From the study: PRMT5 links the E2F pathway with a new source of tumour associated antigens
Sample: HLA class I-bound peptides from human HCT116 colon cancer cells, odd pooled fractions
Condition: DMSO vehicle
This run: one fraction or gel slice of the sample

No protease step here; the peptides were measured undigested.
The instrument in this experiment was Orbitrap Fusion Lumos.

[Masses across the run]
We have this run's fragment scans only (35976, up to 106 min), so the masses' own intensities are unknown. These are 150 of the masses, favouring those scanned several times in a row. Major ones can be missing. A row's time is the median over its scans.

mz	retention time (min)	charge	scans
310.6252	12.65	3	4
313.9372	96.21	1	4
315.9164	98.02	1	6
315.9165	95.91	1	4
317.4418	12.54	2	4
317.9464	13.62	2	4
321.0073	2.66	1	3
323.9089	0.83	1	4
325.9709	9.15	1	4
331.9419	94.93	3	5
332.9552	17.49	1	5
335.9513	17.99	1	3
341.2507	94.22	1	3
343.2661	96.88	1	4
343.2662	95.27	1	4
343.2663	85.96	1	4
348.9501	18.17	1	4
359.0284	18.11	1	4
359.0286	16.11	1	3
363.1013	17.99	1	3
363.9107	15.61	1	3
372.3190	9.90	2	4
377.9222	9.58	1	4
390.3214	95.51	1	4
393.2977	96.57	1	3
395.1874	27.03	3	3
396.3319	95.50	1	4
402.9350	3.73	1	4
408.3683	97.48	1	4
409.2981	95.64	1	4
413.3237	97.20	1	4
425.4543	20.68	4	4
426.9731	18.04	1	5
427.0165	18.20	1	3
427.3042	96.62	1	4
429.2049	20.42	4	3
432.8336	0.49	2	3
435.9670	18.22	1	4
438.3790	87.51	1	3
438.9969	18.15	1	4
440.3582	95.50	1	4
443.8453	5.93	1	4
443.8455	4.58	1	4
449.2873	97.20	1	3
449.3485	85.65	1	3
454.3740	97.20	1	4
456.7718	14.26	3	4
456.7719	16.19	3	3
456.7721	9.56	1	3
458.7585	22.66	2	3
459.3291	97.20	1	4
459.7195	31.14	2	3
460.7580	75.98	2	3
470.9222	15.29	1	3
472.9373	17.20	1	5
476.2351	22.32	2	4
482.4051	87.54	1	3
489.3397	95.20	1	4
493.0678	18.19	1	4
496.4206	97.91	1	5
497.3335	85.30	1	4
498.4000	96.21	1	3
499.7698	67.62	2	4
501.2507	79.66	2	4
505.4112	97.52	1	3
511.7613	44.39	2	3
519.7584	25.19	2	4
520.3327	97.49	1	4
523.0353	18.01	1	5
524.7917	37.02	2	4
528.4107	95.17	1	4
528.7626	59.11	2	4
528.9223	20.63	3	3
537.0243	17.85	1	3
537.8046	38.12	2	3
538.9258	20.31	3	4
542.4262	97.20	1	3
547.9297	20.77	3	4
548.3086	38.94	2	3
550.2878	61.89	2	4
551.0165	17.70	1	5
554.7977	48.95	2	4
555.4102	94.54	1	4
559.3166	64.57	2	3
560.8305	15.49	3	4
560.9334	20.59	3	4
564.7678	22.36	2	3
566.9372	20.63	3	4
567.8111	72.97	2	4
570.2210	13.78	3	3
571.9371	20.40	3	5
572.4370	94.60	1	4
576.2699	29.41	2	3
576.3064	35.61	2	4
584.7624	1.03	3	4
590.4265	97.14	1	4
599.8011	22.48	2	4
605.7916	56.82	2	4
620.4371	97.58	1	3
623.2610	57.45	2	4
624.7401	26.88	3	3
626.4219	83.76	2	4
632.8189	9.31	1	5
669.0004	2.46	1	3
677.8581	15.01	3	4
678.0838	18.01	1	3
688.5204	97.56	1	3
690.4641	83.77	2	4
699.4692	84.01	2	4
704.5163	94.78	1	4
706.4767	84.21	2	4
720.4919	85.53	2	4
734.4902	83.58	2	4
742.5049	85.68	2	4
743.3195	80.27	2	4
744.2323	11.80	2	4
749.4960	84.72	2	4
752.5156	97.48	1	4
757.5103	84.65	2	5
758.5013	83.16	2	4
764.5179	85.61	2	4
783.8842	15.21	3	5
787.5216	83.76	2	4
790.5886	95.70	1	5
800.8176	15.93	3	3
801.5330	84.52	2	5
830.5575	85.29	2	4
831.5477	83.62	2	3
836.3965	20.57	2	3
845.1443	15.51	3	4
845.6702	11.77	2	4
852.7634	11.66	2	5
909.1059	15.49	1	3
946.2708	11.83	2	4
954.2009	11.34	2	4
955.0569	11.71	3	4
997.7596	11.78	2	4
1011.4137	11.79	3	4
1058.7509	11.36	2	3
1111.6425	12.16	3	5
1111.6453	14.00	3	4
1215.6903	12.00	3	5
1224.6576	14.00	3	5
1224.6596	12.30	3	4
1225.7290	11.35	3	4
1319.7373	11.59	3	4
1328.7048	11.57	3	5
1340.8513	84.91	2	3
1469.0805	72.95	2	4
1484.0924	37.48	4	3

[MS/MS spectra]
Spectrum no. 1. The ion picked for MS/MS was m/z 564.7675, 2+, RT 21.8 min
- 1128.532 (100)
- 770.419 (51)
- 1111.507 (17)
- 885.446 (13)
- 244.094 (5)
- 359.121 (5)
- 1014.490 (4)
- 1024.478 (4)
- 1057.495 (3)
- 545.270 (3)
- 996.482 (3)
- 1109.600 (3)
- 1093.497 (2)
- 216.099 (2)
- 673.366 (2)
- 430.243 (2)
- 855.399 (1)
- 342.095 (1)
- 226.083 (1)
Possible identities: {"NEDPKDRPSA": "99%"}
Annotated peaks:
y4+: 430.243
y5+: 545.270
y6+: 673.366
y7+: 770.419
y8+: 885.446
y9+: 1014.490
b2+: 244.094
b3+: 359.121
b7+: 855.399
y9-H2O+: 996.482
b2-H2O+: 226.083
b3-NH3+: 342.095
a2+: 216.099
precursor+: 1128.532

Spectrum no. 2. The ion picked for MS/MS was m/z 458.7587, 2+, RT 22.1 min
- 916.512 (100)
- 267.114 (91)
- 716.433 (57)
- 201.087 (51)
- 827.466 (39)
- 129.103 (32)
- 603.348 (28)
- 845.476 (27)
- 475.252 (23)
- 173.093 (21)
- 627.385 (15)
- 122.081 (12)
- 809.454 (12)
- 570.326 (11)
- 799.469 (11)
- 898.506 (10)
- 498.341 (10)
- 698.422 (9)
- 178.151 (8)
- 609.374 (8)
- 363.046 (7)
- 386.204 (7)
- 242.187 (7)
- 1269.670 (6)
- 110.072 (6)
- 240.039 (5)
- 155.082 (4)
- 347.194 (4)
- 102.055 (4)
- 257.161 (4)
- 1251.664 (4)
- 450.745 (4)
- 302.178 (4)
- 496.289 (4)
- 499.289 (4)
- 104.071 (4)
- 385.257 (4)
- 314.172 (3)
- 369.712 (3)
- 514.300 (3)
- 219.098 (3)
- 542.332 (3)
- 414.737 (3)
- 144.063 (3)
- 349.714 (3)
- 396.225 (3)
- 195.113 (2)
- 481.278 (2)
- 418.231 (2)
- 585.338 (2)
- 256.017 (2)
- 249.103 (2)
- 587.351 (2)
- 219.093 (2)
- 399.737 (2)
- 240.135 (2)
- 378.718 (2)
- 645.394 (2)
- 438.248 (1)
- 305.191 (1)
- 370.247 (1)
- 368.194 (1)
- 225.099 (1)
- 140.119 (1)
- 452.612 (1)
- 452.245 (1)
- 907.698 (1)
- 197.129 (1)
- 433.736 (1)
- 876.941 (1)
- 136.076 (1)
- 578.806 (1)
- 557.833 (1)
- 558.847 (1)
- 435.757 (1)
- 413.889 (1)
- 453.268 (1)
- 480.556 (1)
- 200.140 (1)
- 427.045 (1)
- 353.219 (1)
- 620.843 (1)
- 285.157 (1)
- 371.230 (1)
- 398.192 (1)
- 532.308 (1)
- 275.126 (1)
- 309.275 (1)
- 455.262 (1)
Possible identities: {"AELKGAKEA": "99%"}
Annotated peaks:
y2+: 219.098
y3+: 347.194
y4+: 418.231
y5+: 475.252
y6+: 603.348
y6++: 302.178
y7+: 716.433
y8+: 845.476
b2+: 201.087
b3+: 314.172
b5+: 499.289
b6+: 570.326
b7+: 698.422
b7++: 349.714
b8+: 827.466
y6-H2O+: 585.338
b5-H2O+: 481.278
b8-H2O+: 809.454
a2+: 173.093
a6+: 542.332
a8+: 799.469
precursor+: 916.512
int(AK): 200.140
int(LK): 242.187
int(KGA): 257.161
int(ELK-H2O): 353.219
int(LKGA): 370.247
int(ELK): 371.230
int(KGAK): 385.257
int(GAKE): 386.204
imm E: 102.055

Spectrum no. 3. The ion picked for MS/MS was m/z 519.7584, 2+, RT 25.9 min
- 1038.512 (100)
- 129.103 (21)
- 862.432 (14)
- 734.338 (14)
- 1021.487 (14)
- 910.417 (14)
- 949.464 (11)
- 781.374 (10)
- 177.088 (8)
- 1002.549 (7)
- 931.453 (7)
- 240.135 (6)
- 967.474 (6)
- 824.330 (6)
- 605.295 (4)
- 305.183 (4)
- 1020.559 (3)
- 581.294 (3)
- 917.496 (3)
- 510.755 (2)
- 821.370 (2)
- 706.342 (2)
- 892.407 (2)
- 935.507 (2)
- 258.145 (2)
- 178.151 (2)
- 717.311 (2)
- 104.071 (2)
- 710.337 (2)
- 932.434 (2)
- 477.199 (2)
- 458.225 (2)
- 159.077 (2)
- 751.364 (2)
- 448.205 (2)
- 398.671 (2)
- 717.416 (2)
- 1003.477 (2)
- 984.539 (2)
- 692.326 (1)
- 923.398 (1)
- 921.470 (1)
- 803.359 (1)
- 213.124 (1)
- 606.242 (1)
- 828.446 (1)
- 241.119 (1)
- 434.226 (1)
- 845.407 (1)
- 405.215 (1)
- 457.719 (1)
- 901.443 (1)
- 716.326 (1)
Possible identities: {"KEAEFEKSA": "99%"}
Annotated peaks:
y2+: 177.088
y3+: 305.183
y4+: 434.226
y5+: 581.294
y6+: 710.337
y7+: 781.374
y8+: 910.417
b2+: 258.145
b4+: 458.225
b5+: 605.295
b6+: 734.338
b7+: 862.432
b8+: 949.464
y2-H2O+: 159.077
y6-H2O+: 692.326
y8-H2O+: 892.407
b2-H2O+: 240.135
b2-NH3+: 241.119
b6-H2O+: 716.326
b6-NH3+: 717.311
b7-NH3+: 845.407
b8-H2O+: 931.453
b8-NH3+: 932.434
a6+: 706.342
a8+: 921.470
precursor-H2O++: 510.755
precursor+: 1038.512
int(FEK): 405.215
int(EAEF): 477.199

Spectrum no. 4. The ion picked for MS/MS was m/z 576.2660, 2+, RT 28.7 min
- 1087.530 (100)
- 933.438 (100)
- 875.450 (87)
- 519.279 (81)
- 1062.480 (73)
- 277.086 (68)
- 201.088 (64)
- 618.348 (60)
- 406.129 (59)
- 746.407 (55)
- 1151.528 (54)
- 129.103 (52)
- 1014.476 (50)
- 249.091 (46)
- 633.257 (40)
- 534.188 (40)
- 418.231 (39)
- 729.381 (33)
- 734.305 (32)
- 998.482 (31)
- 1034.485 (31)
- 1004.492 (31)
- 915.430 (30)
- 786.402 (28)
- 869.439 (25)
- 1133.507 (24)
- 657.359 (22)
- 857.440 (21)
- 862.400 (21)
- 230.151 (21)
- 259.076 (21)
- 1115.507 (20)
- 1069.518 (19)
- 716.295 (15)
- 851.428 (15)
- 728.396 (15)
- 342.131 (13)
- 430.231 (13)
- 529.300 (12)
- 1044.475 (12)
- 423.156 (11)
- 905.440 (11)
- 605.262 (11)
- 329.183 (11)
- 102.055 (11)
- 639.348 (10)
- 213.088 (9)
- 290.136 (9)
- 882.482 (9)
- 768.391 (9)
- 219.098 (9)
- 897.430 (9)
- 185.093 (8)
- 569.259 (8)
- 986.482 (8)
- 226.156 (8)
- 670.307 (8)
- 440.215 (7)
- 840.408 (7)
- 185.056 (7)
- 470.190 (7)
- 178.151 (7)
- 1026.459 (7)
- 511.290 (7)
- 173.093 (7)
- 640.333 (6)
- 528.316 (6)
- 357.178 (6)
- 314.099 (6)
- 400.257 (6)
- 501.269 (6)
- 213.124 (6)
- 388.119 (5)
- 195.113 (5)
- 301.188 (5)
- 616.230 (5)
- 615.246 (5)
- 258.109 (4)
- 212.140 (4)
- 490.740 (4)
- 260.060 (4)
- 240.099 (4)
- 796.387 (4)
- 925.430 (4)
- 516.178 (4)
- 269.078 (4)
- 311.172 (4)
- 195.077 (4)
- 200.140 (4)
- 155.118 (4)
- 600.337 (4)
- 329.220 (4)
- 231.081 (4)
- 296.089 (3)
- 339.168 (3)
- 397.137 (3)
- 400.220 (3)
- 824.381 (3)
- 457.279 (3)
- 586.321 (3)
Possible identities: {"M(ox)EEQVTKAEA": "99%"}
Annotated peaks:
y2+: 219.098
y3+: 290.136
y4+: 418.231
y5+: 519.279
y6+: 618.348
y7+: 746.407
y8+: 875.450
y9+: 1004.492
b2+: 277.086
b3+: 406.129
b4+: 534.188
b5+: 633.257
b6+: 734.305
b7+: 862.400
b8+: 933.438
b9+: 1062.480
y2-H2O+: 201.088
y4-H2O+: 400.220
y5-H2O+: 501.269
y6-H2O+: 600.337
y7-H2O+: 728.396
y7-NH3+: 729.381
y8-H2O+: 857.440
y9-H2O+: 986.482
b2-CH4SO+: 213.088
b2-H2O+: 259.076
b3-CH4SO+: 342.131
b3-H2O+: 388.119
b4-CH4SO+: 470.190
b4-H2O+: 516.178
b5-CH4SO+: 569.259
b5-H2O+: 615.246
b5-NH3+: 616.230
b6-CH4SO+: 670.307
b6-H2O+: 716.295
b8-CH4SO+: 869.439
b8-H2O+: 915.430
b9-CH4SO+: 998.482
b9-H2O+: 1044.475
a2+: 249.091
a5+: 605.262
a8+: 905.440
a9+: 1034.485
precursor+: 1151.528
int(KA): 200.140
int(TK-H2O): 212.140
int(TK): 230.151
int(EQ-H2O): 240.099
int(EQ): 258.109
int(TKA): 301.188
int(QVT-H2O): 311.172
int(QVT): 329.183
int(VTK): 329.220
int(EQV-H2O): 339.168
int(EQV): 357.178
int(VTKA): 400.257
int(TKAE): 430.231
int(QVTK): 457.279
imm E: 102.055

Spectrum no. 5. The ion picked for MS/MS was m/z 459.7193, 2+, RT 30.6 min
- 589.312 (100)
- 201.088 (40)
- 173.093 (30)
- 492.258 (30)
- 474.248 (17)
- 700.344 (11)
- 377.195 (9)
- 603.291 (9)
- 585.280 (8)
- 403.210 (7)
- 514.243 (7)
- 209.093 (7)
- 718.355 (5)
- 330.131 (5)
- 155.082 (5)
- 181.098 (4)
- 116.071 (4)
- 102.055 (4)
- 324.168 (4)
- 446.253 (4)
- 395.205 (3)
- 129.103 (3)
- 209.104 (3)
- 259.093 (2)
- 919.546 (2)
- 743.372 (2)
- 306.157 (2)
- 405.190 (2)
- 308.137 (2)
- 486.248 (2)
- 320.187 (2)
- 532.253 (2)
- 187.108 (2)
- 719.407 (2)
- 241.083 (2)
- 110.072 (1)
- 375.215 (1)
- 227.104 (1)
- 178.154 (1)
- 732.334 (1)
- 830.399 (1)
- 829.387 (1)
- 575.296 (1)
Possible identities: {"AEEPPAHAP": "99%"}
Annotated peaks:
y1+: 116.071
y2+: 187.108
y3+: 324.168
y4+: 395.205
y5+: 492.258
y6+: 589.312
y7+: 718.355
b2+: 201.088
b3+: 330.131
b7+: 732.334
y3-H2O+: 306.157
y4-H2O+: 377.195
y7-H2O+: 700.344
y8-H2O+: 829.387
a2+: 173.093
int(EP-H2O): 209.093
int(AH): 209.104
int(EP): 227.104
int(EE-H2O): 241.083
int(EE): 259.093
int(PPAH): 403.210
int(PPAHA): 474.248
imm E: 102.055
imm H: 110.072

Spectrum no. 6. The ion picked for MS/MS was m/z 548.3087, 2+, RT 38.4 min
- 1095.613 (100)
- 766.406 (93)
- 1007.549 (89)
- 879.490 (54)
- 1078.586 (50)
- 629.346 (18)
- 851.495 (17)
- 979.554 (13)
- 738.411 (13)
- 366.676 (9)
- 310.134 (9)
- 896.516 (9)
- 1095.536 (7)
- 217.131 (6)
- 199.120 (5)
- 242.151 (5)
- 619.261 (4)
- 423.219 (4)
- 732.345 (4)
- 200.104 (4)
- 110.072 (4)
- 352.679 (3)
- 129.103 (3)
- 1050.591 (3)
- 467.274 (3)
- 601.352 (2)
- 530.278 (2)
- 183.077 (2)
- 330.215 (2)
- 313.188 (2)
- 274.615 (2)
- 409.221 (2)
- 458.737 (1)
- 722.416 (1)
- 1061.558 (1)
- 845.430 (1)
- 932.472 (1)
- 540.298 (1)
Possible identities: {"MREIVHIQA-(amid)": "50%", "MREIVHLQA-(amid)": "50%"}
Mass alone cannot separate the I and L versions.
Annotated peaks for the leading candidate:
y2+: 217.131
y3+: 330.215
y4+: 467.274
b4+: 530.278
b5+: 629.346
b6+: 766.406
b7+: 879.490
b8+: 1007.549
y2-H2O+: 199.120
y2-NH3+: 200.104
y3-NH3+: 313.188
a5+: 601.352
a6+: 738.411
a7+: 851.495
a8+: 979.554
precursor+: 1095.613
int(IQ): 242.151
imm H: 110.072

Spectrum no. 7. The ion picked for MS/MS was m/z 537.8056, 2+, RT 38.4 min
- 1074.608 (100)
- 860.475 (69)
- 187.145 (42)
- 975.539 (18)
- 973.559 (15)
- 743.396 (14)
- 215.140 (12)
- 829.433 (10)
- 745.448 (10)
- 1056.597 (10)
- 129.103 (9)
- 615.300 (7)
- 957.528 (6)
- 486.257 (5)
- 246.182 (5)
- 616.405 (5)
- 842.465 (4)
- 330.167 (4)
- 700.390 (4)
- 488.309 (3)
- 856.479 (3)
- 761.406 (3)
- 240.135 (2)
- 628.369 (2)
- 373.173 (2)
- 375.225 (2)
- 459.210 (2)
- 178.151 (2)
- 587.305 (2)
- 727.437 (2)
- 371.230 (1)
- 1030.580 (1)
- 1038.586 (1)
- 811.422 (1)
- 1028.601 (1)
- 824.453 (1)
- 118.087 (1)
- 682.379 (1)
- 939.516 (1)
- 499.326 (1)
Possible identities: {"TLDEKIEKV": "99%"}
Annotated peaks:
y1+: 118.087
y2+: 246.182
y3+: 375.225
y4+: 488.309
y5+: 616.405
y6+: 745.448
y7+: 860.475
y8+: 973.559
b2+: 215.140
b3+: 330.167
b4+: 459.210
b5+: 587.305
b6+: 700.390
b7+: 829.433
b8+: 957.528
y6-H2O+: 727.437
y7-H2O+: 842.465
b6-H2O+: 682.379
b7-H2O+: 811.422
b8-H2O+: 939.516
a2+: 187.145
precursor+: 1074.608
int(EKI): 371.230
int(DEK): 373.173
int(LDEK): 486.257
int(KIEK): 499.326

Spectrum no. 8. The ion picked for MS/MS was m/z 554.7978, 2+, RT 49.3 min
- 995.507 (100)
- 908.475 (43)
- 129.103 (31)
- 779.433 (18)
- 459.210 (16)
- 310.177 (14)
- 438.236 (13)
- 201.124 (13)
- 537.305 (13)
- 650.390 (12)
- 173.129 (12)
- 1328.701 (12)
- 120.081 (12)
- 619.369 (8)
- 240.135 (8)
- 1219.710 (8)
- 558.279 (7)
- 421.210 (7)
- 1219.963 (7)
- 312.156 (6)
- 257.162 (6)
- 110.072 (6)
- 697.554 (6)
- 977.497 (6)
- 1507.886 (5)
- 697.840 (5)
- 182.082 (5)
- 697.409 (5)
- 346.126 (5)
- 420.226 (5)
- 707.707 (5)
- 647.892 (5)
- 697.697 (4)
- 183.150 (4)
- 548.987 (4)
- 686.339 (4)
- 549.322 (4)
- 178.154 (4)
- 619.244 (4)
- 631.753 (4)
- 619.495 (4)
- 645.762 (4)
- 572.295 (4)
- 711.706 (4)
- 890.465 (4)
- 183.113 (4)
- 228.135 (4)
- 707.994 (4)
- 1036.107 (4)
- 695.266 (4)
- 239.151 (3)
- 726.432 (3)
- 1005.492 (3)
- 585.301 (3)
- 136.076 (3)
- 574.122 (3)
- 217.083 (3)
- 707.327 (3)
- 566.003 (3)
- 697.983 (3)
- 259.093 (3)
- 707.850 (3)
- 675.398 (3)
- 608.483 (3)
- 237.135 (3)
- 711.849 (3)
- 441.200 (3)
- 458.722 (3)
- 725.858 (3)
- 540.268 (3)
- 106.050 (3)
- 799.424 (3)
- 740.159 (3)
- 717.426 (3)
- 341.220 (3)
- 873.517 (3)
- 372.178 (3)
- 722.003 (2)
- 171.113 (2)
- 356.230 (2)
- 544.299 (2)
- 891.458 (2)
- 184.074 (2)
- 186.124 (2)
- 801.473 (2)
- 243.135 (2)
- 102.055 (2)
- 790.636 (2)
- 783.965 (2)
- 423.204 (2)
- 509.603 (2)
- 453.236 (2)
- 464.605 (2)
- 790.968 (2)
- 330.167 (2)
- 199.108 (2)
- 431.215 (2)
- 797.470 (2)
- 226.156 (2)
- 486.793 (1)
Possible identities: {"ISEELVQKY": "99%"}
Annotated peaks:
y1+: 182.082
y2+: 310.177
y3+: 438.236
y4+: 537.305
y5+: 650.390
y6+: 779.433
y7+: 908.475
y8+: 995.507
b2+: 201.124
b3+: 330.167
b4+: 459.210
b5+: 572.295
b7+: 799.424
y3-H2O+: 420.226
y3-NH3+: 421.210
y7-H2O+: 890.465
y7-NH3+: 891.458
y8-H2O+: 977.497
b2-H2O+: 183.113
b3-H2O+: 312.156
b4-H2O+: 441.200
a2+: 173.129
a4+: 431.215
a5+: 544.299
int(SE): 217.083
int(VQ): 228.135
int(EL): 243.135
int(QK): 257.162
int(EE): 259.093
int(LVQ): 341.220
int(SEE): 346.126
int(VQK): 356.230
int(EEL): 372.178
imm E: 102.055
imm Y: 136.076

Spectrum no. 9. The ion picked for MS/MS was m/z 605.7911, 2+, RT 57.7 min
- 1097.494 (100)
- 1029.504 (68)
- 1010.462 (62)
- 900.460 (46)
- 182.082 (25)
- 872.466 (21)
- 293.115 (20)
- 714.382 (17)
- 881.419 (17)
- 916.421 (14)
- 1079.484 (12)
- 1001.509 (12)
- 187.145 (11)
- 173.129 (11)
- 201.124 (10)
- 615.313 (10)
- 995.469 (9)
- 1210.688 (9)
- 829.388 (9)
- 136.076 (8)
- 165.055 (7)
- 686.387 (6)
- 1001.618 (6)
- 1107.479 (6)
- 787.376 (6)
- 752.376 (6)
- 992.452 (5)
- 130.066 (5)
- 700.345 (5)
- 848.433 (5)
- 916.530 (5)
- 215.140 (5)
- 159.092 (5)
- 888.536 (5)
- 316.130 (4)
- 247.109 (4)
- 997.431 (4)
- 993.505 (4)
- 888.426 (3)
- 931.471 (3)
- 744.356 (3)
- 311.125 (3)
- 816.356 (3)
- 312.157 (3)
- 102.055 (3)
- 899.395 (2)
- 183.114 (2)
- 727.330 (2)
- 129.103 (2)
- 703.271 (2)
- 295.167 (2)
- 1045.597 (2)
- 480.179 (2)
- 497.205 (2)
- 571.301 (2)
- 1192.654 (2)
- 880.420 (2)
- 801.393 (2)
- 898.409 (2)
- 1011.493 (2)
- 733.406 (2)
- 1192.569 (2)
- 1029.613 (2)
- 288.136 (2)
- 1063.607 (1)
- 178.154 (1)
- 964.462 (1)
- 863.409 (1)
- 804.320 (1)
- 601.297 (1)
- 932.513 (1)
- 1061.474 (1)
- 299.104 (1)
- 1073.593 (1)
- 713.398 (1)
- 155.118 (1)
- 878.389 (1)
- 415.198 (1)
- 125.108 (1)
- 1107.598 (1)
Possible identities: {"LSEERVWEY": "99%"}
Annotated peaks:
y1+: 182.082
y2+: 311.125
y3+: 497.205
y5+: 752.376
y6+: 881.419
y7+: 1010.462
y8+: 1097.494
b2+: 201.124
b5+: 615.313
b6+: 714.382
b7+: 900.460
b8+: 1029.504
y2-H2O+: 293.115
y6-H2O+: 863.409
y7-H2O+: 992.452
y8-H2O+: 1079.484
b2-H2O+: 183.114
b3-H2O+: 312.157
b8-H2O+: 1011.493
a2+: 173.129
a6+: 686.387
a7+: 872.466
a8+: 1001.509
int(WE-CO): 288.136
int(WE): 316.130
int(EER): 415.198
int(ERVW): 571.301
imm E: 102.055
imm Y: 136.076
imm W: 159.092
Likely also present: TLM(ox)DMRLSQV (2+, m/z 605.30): b2+ 215.140, y6+ 733.406, y7+ 848.433, b8+ 964.462, y8+ 995.469

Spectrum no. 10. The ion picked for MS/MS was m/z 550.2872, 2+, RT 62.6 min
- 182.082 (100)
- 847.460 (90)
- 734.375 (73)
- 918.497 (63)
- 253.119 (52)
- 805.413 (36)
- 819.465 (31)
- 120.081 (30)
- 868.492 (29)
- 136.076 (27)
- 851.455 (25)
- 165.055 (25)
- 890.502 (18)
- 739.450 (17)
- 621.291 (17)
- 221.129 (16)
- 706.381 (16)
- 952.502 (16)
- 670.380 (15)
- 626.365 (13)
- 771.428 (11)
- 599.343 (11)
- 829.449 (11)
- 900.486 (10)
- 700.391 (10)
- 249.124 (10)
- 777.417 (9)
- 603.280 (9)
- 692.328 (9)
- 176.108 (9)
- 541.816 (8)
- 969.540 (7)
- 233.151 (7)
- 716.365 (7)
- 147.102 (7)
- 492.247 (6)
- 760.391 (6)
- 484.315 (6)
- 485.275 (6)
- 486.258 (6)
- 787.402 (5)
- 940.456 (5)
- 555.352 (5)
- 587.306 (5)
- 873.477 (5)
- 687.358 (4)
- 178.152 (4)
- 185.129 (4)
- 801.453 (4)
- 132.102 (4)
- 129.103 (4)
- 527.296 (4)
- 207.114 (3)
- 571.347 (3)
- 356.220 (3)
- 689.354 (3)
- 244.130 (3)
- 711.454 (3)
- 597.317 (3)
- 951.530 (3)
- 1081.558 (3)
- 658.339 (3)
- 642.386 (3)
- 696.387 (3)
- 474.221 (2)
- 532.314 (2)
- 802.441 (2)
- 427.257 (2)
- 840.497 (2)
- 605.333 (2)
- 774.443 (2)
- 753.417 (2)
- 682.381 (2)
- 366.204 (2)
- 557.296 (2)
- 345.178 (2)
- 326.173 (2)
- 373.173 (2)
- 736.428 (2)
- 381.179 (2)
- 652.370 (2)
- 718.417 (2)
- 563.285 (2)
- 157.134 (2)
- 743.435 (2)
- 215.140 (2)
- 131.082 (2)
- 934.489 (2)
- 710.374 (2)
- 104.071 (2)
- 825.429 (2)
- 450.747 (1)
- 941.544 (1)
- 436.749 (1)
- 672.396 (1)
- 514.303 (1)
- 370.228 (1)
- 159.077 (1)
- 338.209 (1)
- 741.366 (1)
Possible identities: {"FTDKELLAY": "99%"}
Annotated peaks:
y1+: 182.082
y2+: 253.119
y3+: 366.204
y6+: 736.428
y7+: 851.455
y8+: 952.502
b2+: 249.124
b4+: 492.247
b5+: 621.291
b6+: 734.375
b7+: 847.460
b8+: 918.497
y6-H2O+: 718.417
y8-H2O+: 934.489
b5-H2O+: 603.280
b6-H2O+: 716.365
b7-H2O+: 829.449
b8-H2O+: 900.486
b8-H2O++: 450.747
a2+: 221.129
a6+: 706.381
a7+: 819.465
a8+: 890.502
int(LA-CO): 157.134
int(LA): 185.129
int(DK): 244.130
int(ELL-H2O): 338.209
int(TDK): 345.178
int(ELL): 356.220
int(DKE): 373.173
int(ELLA): 427.257
int(TDKE): 474.221
int(KELL): 484.315
int(DKEL): 486.258
imm F: 120.081
imm Y: 136.076

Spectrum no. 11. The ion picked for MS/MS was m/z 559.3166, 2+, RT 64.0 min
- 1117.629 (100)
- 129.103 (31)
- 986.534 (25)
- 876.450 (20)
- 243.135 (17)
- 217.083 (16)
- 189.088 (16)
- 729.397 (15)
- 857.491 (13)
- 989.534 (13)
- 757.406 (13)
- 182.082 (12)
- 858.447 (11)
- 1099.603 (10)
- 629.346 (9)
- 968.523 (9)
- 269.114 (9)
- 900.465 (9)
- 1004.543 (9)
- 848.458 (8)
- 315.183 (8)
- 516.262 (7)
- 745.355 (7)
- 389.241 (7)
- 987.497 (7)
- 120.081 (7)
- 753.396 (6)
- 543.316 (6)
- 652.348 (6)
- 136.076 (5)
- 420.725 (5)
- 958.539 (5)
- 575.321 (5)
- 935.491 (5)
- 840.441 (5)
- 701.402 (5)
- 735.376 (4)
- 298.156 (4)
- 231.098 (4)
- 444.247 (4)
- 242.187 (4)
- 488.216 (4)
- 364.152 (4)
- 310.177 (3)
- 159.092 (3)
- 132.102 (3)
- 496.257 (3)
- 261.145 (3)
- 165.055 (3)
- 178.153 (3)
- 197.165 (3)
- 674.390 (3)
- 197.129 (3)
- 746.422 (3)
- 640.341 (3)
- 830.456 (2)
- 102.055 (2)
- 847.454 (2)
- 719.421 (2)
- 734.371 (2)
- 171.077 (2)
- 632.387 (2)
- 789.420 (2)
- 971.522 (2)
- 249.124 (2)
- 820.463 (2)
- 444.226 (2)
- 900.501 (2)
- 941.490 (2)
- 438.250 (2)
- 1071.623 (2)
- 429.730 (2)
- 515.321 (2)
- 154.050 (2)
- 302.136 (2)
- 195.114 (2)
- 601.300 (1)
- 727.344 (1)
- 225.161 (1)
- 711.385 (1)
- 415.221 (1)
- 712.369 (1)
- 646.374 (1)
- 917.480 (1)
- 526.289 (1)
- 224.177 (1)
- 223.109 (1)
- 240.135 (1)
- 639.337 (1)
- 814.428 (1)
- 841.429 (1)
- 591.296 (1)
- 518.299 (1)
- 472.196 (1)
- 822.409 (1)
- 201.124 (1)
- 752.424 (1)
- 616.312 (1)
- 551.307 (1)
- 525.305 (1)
Possible identities: {"KLSDVWKEL": "99%"}
Annotated peaks:
y1+: 132.102
y2+: 261.145
y3+: 389.241
y4+: 575.321
y5+: 674.390
y6+: 789.420
y7+: 876.450
y8+: 989.534
b2+: 242.187
b4+: 444.247
b5+: 543.316
b6+: 729.397
b7+: 857.491
b8+: 986.534
y2-H2O+: 243.135
y7-H2O+: 858.447
y8-H2O+: 971.522
b2-H2O+: 224.177
b2-NH3+: 225.161
b5-H2O+: 525.305
b5-NH3+: 526.289
b6-H2O+: 711.385
b6-NH3+: 712.369
b8-H2O+: 968.523
a5+: 515.321
a6+: 701.402
a8+: 958.539
precursor+: 1117.629
int(SDV): 302.136
int(LSDV): 415.221
int(WKE): 444.226
int(SDVW): 488.216
imm E: 102.055
imm W: 159.092
Likely also present: SEFTGVWKY (2+, m/z 558.77): y1+ 182.082, b2+ 217.083, y2+ 310.177, b3+ 364.152, y3+ 496.257, y5+ 652.348, y6+ 753.396, y7+ 900.465

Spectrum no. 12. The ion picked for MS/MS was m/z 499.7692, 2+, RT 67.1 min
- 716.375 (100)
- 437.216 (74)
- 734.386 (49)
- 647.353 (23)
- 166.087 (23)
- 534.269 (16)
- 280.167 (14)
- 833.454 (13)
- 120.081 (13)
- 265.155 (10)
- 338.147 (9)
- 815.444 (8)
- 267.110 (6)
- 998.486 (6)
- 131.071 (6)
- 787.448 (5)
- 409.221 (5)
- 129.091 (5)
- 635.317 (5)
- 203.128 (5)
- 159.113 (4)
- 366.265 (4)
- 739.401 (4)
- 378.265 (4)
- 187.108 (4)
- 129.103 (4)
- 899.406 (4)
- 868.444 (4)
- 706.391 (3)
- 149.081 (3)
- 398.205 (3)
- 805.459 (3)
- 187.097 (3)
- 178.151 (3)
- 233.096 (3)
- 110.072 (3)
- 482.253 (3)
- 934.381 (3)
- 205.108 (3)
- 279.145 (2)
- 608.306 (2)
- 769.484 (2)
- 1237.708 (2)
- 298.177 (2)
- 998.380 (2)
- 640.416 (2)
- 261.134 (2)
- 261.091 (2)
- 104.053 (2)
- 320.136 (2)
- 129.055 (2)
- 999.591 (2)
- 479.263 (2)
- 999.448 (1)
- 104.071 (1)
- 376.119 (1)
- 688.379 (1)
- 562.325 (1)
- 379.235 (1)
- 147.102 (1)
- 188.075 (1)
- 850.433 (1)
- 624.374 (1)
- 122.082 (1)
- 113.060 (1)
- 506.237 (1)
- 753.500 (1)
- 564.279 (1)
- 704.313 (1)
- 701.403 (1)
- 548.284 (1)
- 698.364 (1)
Possible identities: {"HEAVPLSVF": "99%"}
Annotated peaks:
y1+: 166.087
y2+: 265.155
y5+: 562.325
b2+: 267.110
b3+: 338.147
b4+: 437.216
b5+: 534.269
b6+: 647.353
b7+: 734.386
b8+: 833.454
b3-H2O+: 320.136
b7-H2O+: 716.375
b8-H2O+: 815.444
a4+: 409.221
a7+: 706.391
a8+: 805.459
int(SV-CO): 159.113
int(SV): 187.108
int(PLS-H2O): 280.167
int(PLS): 298.177
imm H: 110.072
imm F: 120.081

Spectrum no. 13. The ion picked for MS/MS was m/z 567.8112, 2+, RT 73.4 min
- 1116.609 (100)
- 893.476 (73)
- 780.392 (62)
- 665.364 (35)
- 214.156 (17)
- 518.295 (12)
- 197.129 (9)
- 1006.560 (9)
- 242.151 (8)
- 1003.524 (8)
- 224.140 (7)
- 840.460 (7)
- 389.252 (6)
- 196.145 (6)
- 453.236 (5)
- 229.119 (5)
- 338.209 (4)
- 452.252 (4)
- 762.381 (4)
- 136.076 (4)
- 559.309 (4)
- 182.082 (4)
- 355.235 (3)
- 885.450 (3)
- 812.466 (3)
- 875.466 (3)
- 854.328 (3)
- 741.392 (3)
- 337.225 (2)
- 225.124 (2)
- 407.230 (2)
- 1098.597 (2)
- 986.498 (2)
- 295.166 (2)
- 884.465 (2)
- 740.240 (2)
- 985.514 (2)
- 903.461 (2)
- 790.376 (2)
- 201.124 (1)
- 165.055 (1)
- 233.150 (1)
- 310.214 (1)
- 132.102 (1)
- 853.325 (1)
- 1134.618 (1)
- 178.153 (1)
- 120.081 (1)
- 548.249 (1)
Possible identities: {"QLLDFERTL": "99%"}
Annotated peaks:
y1+: 132.102
y2+: 233.150
y3+: 389.252
y4+: 518.295
y5+: 665.364
y6+: 780.392
y7+: 893.476
y8+: 1006.560
b2+: 242.151
b3+: 355.235
b8+: 1003.524
y6-H2O+: 762.381
y7-H2O+: 875.466
b2-H2O+: 224.140
b2-NH3+: 225.124
b3-H2O+: 337.225
b3-NH3+: 338.209
b4-H2O+: 452.252
b4-NH3+: 453.236
b7-H2O+: 884.465
b7-NH3+: 885.450
b8-H2O+: 985.514
b8-NH3+: 986.498
a2+: 214.156
precursor+: 1134.618
int(LD-CO): 201.124
int(LD): 229.119
int(DFER): 548.249
imm F: 120.081

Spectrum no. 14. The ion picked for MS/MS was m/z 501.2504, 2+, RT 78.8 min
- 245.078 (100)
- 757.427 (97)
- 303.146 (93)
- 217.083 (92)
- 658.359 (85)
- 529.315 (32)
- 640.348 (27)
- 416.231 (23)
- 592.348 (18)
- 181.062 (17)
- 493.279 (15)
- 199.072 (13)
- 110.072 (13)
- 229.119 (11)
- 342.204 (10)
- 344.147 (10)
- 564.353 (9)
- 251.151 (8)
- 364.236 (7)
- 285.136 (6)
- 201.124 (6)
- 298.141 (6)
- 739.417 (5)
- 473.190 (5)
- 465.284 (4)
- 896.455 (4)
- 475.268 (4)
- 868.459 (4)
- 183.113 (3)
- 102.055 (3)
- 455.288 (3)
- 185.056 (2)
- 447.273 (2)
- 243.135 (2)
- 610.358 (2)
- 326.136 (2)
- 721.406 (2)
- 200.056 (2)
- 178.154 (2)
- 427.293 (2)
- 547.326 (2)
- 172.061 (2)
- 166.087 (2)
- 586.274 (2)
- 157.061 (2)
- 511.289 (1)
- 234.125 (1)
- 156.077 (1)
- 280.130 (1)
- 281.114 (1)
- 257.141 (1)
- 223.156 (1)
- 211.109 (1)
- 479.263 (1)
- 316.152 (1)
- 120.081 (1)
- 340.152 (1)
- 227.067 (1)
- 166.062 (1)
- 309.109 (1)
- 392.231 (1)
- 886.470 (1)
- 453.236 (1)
Possible identities: {"DEVELIHF": "99%"}
Annotated peaks:
y1+: 166.087
y2+: 303.146
y3+: 416.231
y4+: 529.315
y5+: 658.359
y6+: 757.427
y7+: 886.470
b2+: 245.078
b3+: 344.147
b4+: 473.190
b5+: 586.274
y2-H2O+: 285.136
y5-H2O+: 640.348
y6-H2O+: 739.417
y7-H2O+: 868.459
b2-H2O+: 227.067
b3-H2O+: 326.136
a2+: 217.083
a3+: 316.152
int(EV-CO): 201.124
int(EV-H2O): 211.109
int(IH-CO): 223.156
int(EV): 229.119
int(EL): 243.135
int(IH): 251.151
int(VEL): 342.204
int(LIH): 364.236
int(VELI): 455.288
int(ELIH): 493.279
imm E: 102.055
imm H: 110.072
imm F: 120.081

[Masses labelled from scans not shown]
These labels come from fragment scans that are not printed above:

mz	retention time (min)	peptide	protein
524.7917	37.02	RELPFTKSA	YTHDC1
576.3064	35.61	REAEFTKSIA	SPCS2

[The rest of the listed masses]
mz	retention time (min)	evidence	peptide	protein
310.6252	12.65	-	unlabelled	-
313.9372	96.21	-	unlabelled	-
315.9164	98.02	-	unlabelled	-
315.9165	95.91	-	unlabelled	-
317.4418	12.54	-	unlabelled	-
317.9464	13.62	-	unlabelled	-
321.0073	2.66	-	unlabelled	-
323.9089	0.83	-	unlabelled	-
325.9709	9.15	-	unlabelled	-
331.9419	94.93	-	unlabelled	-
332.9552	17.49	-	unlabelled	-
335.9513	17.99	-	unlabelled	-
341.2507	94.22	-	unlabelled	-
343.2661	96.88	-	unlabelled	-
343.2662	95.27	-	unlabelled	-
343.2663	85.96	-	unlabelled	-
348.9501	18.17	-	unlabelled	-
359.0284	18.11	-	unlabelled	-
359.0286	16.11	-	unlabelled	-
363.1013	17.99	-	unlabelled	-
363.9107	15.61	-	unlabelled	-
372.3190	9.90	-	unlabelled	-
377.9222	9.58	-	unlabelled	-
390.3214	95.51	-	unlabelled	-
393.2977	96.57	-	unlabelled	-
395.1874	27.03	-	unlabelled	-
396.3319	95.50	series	likely an ethoxylated polymer, in a series with steps of C2H4O	-
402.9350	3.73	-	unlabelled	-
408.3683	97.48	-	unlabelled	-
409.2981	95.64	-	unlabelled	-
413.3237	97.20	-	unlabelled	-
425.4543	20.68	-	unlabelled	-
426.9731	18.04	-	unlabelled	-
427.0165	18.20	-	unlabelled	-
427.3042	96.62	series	likely an ethoxylated polymer, in a series with steps of C2H4O	-
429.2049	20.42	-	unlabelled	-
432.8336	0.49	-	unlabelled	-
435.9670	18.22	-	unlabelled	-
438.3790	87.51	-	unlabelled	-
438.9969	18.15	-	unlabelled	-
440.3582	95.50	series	likely an ethoxylated polymer, in a series with steps of C2H4O	-
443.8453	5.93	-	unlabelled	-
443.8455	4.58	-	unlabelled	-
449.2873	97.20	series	likely an ethoxylated polymer, in a series with steps of C2H4O	-
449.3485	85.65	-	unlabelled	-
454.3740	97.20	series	likely an ethoxylated polymer, in a series with steps of C2H4O	-
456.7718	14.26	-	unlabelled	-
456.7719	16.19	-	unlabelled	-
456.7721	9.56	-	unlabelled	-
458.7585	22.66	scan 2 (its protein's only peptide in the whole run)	AELKGAKEA	ZNF830 (rests on one peptide)
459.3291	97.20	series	likely an ethoxylated polymer, in a series with steps of C2H4O	-
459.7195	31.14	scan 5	AEEPPAHAP	RBPJ
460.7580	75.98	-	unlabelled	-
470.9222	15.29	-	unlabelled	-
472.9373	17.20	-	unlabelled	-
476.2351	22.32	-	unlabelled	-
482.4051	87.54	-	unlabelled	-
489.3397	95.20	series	likely an ethoxylated polymer, in a series with steps of C2H4O	-
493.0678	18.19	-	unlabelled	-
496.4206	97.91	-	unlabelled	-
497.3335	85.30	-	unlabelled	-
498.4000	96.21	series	likely an ethoxylated polymer, in a series with steps of C2H4O	-
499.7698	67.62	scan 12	HEAVPLSVF	TPGS1
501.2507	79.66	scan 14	DEVELIHF	SUPT16H
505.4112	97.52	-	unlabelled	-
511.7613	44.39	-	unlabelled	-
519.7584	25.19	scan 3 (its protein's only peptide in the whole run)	KEAEFEKSA	BBX (rests on one peptide)
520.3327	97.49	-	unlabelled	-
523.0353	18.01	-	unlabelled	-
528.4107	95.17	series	likely an ethoxylated polymer, in a series with steps of C2H4O	-
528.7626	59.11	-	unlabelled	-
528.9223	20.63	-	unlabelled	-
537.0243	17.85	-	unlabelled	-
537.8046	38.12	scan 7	TLDEKIEKV	DDX27
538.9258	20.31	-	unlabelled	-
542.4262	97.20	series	likely an ethoxylated polymer, in a series with steps of C2H4O	-
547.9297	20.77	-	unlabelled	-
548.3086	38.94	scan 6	MREIVHIQA-(amid) (I or L uncertain)	TUBB (or a close relative)
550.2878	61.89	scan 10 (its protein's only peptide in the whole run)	FTDKELLAY	ABCB1 (rests on one peptide)
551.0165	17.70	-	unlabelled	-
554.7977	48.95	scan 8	ISEELVQKY	RTN4
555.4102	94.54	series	likely an ethoxylated polymer, in a series with steps of C2H4O	-
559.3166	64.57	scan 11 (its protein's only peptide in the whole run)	KLSDVWKEL	MLKL (rests on one peptide)
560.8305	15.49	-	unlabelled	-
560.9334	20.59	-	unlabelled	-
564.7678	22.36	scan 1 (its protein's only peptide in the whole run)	NEDPKDRPSA	PBK (rests on one peptide)
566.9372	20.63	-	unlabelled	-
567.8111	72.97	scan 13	QLLDFERTL	DUSP6 (or a close relative)
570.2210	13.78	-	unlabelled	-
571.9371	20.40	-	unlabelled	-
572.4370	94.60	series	likely an ethoxylated polymer, in a series with steps of C2H4O	-
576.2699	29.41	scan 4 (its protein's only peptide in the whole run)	M(ox)EEQVTKAEA	BLOC1S4 (rests on one peptide)
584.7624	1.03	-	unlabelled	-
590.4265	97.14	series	likely an ethoxylated polymer, in a series with steps of C2H4O	-
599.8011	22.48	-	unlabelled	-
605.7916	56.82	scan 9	LSEERVWEY	VPS18
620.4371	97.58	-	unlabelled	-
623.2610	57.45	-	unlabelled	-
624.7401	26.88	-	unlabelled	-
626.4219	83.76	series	likely an ethoxylated polymer, in a series with steps of C2H4O	-
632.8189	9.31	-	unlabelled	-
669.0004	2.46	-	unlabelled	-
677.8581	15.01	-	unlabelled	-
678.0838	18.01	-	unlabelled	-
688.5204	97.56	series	likely an ethoxylated polymer, in a series with steps of C2H4O	-
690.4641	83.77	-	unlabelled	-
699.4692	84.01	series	likely an ethoxylated polymer, in a series with steps of C2H4O	-
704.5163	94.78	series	likely an ethoxylated polymer, in a series with steps of C2H4O	-
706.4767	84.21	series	likely an ethoxylated polymer, in a series with steps of C2H4O	-
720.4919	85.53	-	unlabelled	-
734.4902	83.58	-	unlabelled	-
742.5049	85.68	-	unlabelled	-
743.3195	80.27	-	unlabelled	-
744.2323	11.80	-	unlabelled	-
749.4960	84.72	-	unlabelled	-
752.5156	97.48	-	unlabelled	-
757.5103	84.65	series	likely an ethoxylated polymer, in a series with steps of C2H4O	-
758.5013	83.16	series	likely an ethoxylated polymer, in a series with steps of C2H4O	-
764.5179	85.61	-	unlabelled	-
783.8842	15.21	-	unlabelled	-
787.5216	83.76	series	likely an ethoxylated polymer, in a series with steps of C2H4O	-
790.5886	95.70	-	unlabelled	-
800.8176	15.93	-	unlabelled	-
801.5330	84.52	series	likely an ethoxylated polymer, in a series with steps of C2H4O	-
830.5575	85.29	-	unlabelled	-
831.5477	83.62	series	likely an ethoxylated polymer, in a series with steps of C2H4O	-
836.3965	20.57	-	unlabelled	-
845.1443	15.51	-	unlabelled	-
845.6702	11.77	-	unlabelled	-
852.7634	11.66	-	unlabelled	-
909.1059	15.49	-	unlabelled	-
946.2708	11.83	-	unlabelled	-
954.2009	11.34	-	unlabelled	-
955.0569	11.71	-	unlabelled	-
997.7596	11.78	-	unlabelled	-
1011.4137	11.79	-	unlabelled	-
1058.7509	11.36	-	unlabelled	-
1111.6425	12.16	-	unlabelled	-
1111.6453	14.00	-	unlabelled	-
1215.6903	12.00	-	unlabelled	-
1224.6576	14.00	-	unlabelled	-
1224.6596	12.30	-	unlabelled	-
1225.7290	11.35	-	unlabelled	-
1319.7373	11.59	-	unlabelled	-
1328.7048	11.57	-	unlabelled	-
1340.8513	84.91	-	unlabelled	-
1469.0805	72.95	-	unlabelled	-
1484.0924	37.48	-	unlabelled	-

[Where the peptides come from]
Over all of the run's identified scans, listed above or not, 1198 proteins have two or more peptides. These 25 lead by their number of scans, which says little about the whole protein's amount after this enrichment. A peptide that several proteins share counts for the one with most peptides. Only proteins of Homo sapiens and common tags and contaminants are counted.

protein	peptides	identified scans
Small ribosomal subunit protein uS2B (RPSA2, A0A8I5KQE6) (or a close relative)	2	73
26S proteasome non-ATPase regulatory subunit 2 (PSMD2, Q13200)	3	31
Keratin, type I cytoskeletal 19 (KRT19, P08727)	24	27
Beta-2-microglobulin (B2M, P61769)	12	24
Non-histone chromosomal protein HMG-17 (HMGN2, P05204)	13	23
Keratin, type II cytoskeletal 8 (KRT8, P05787)	18	22
E3 ubiquitin/ISG15 ligase TRIM25 (TRIM25, Q14258)	5	22
Heterogeneous nuclear ribonucleoprotein F (HNRNPF, P52597)	4	21
Plectin (PLEC, Q15149)	15	18
Protein arginine N-methyltransferase 1 (PRMT1, Q99873)	4	17
Ubiquitin-like FUBI-ribosomal protein eS30 fusion protein (FAU, P62861)	10	16
Elongation factor 2 (EEF2, P13639)	7	16
Cytoplasmic dynein 1 heavy chain 1 (DYNC1H1, Q14204)	15	15
Prelamin-A/C (LMNA, P02545)	11	15
Junction plakoglobin (JUP, P14923)	10	15
HLA class I histocompatibility antigen, A alpha chain (HLA-A, P04439)	7	15
Fatty acid synthase (FASN, P49327)	13	14
Coatomer subunit gamma-1 (COPG1, Q9Y678)	7	14
RNA-binding protein 7 (RBM7, Q9Y580)	4	14
Annexin A11 (ANXA11, P50995)	4	14
Transformation/transcription domain-associated protein (TRRAP, Q9Y4A5)	10	13
Tubulin alpha-1C chain (TUBA1C, Q9BQE3)	9	13
Ubiquitin-ribosomal protein eL40 fusion protein (UBA52, P62987)	6	13
Hypoxia-inducible factor 1-alpha (HIF1A, Q16665)	2	13
A-kinase anchor protein 12 (AKAP12, Q02952)	11	12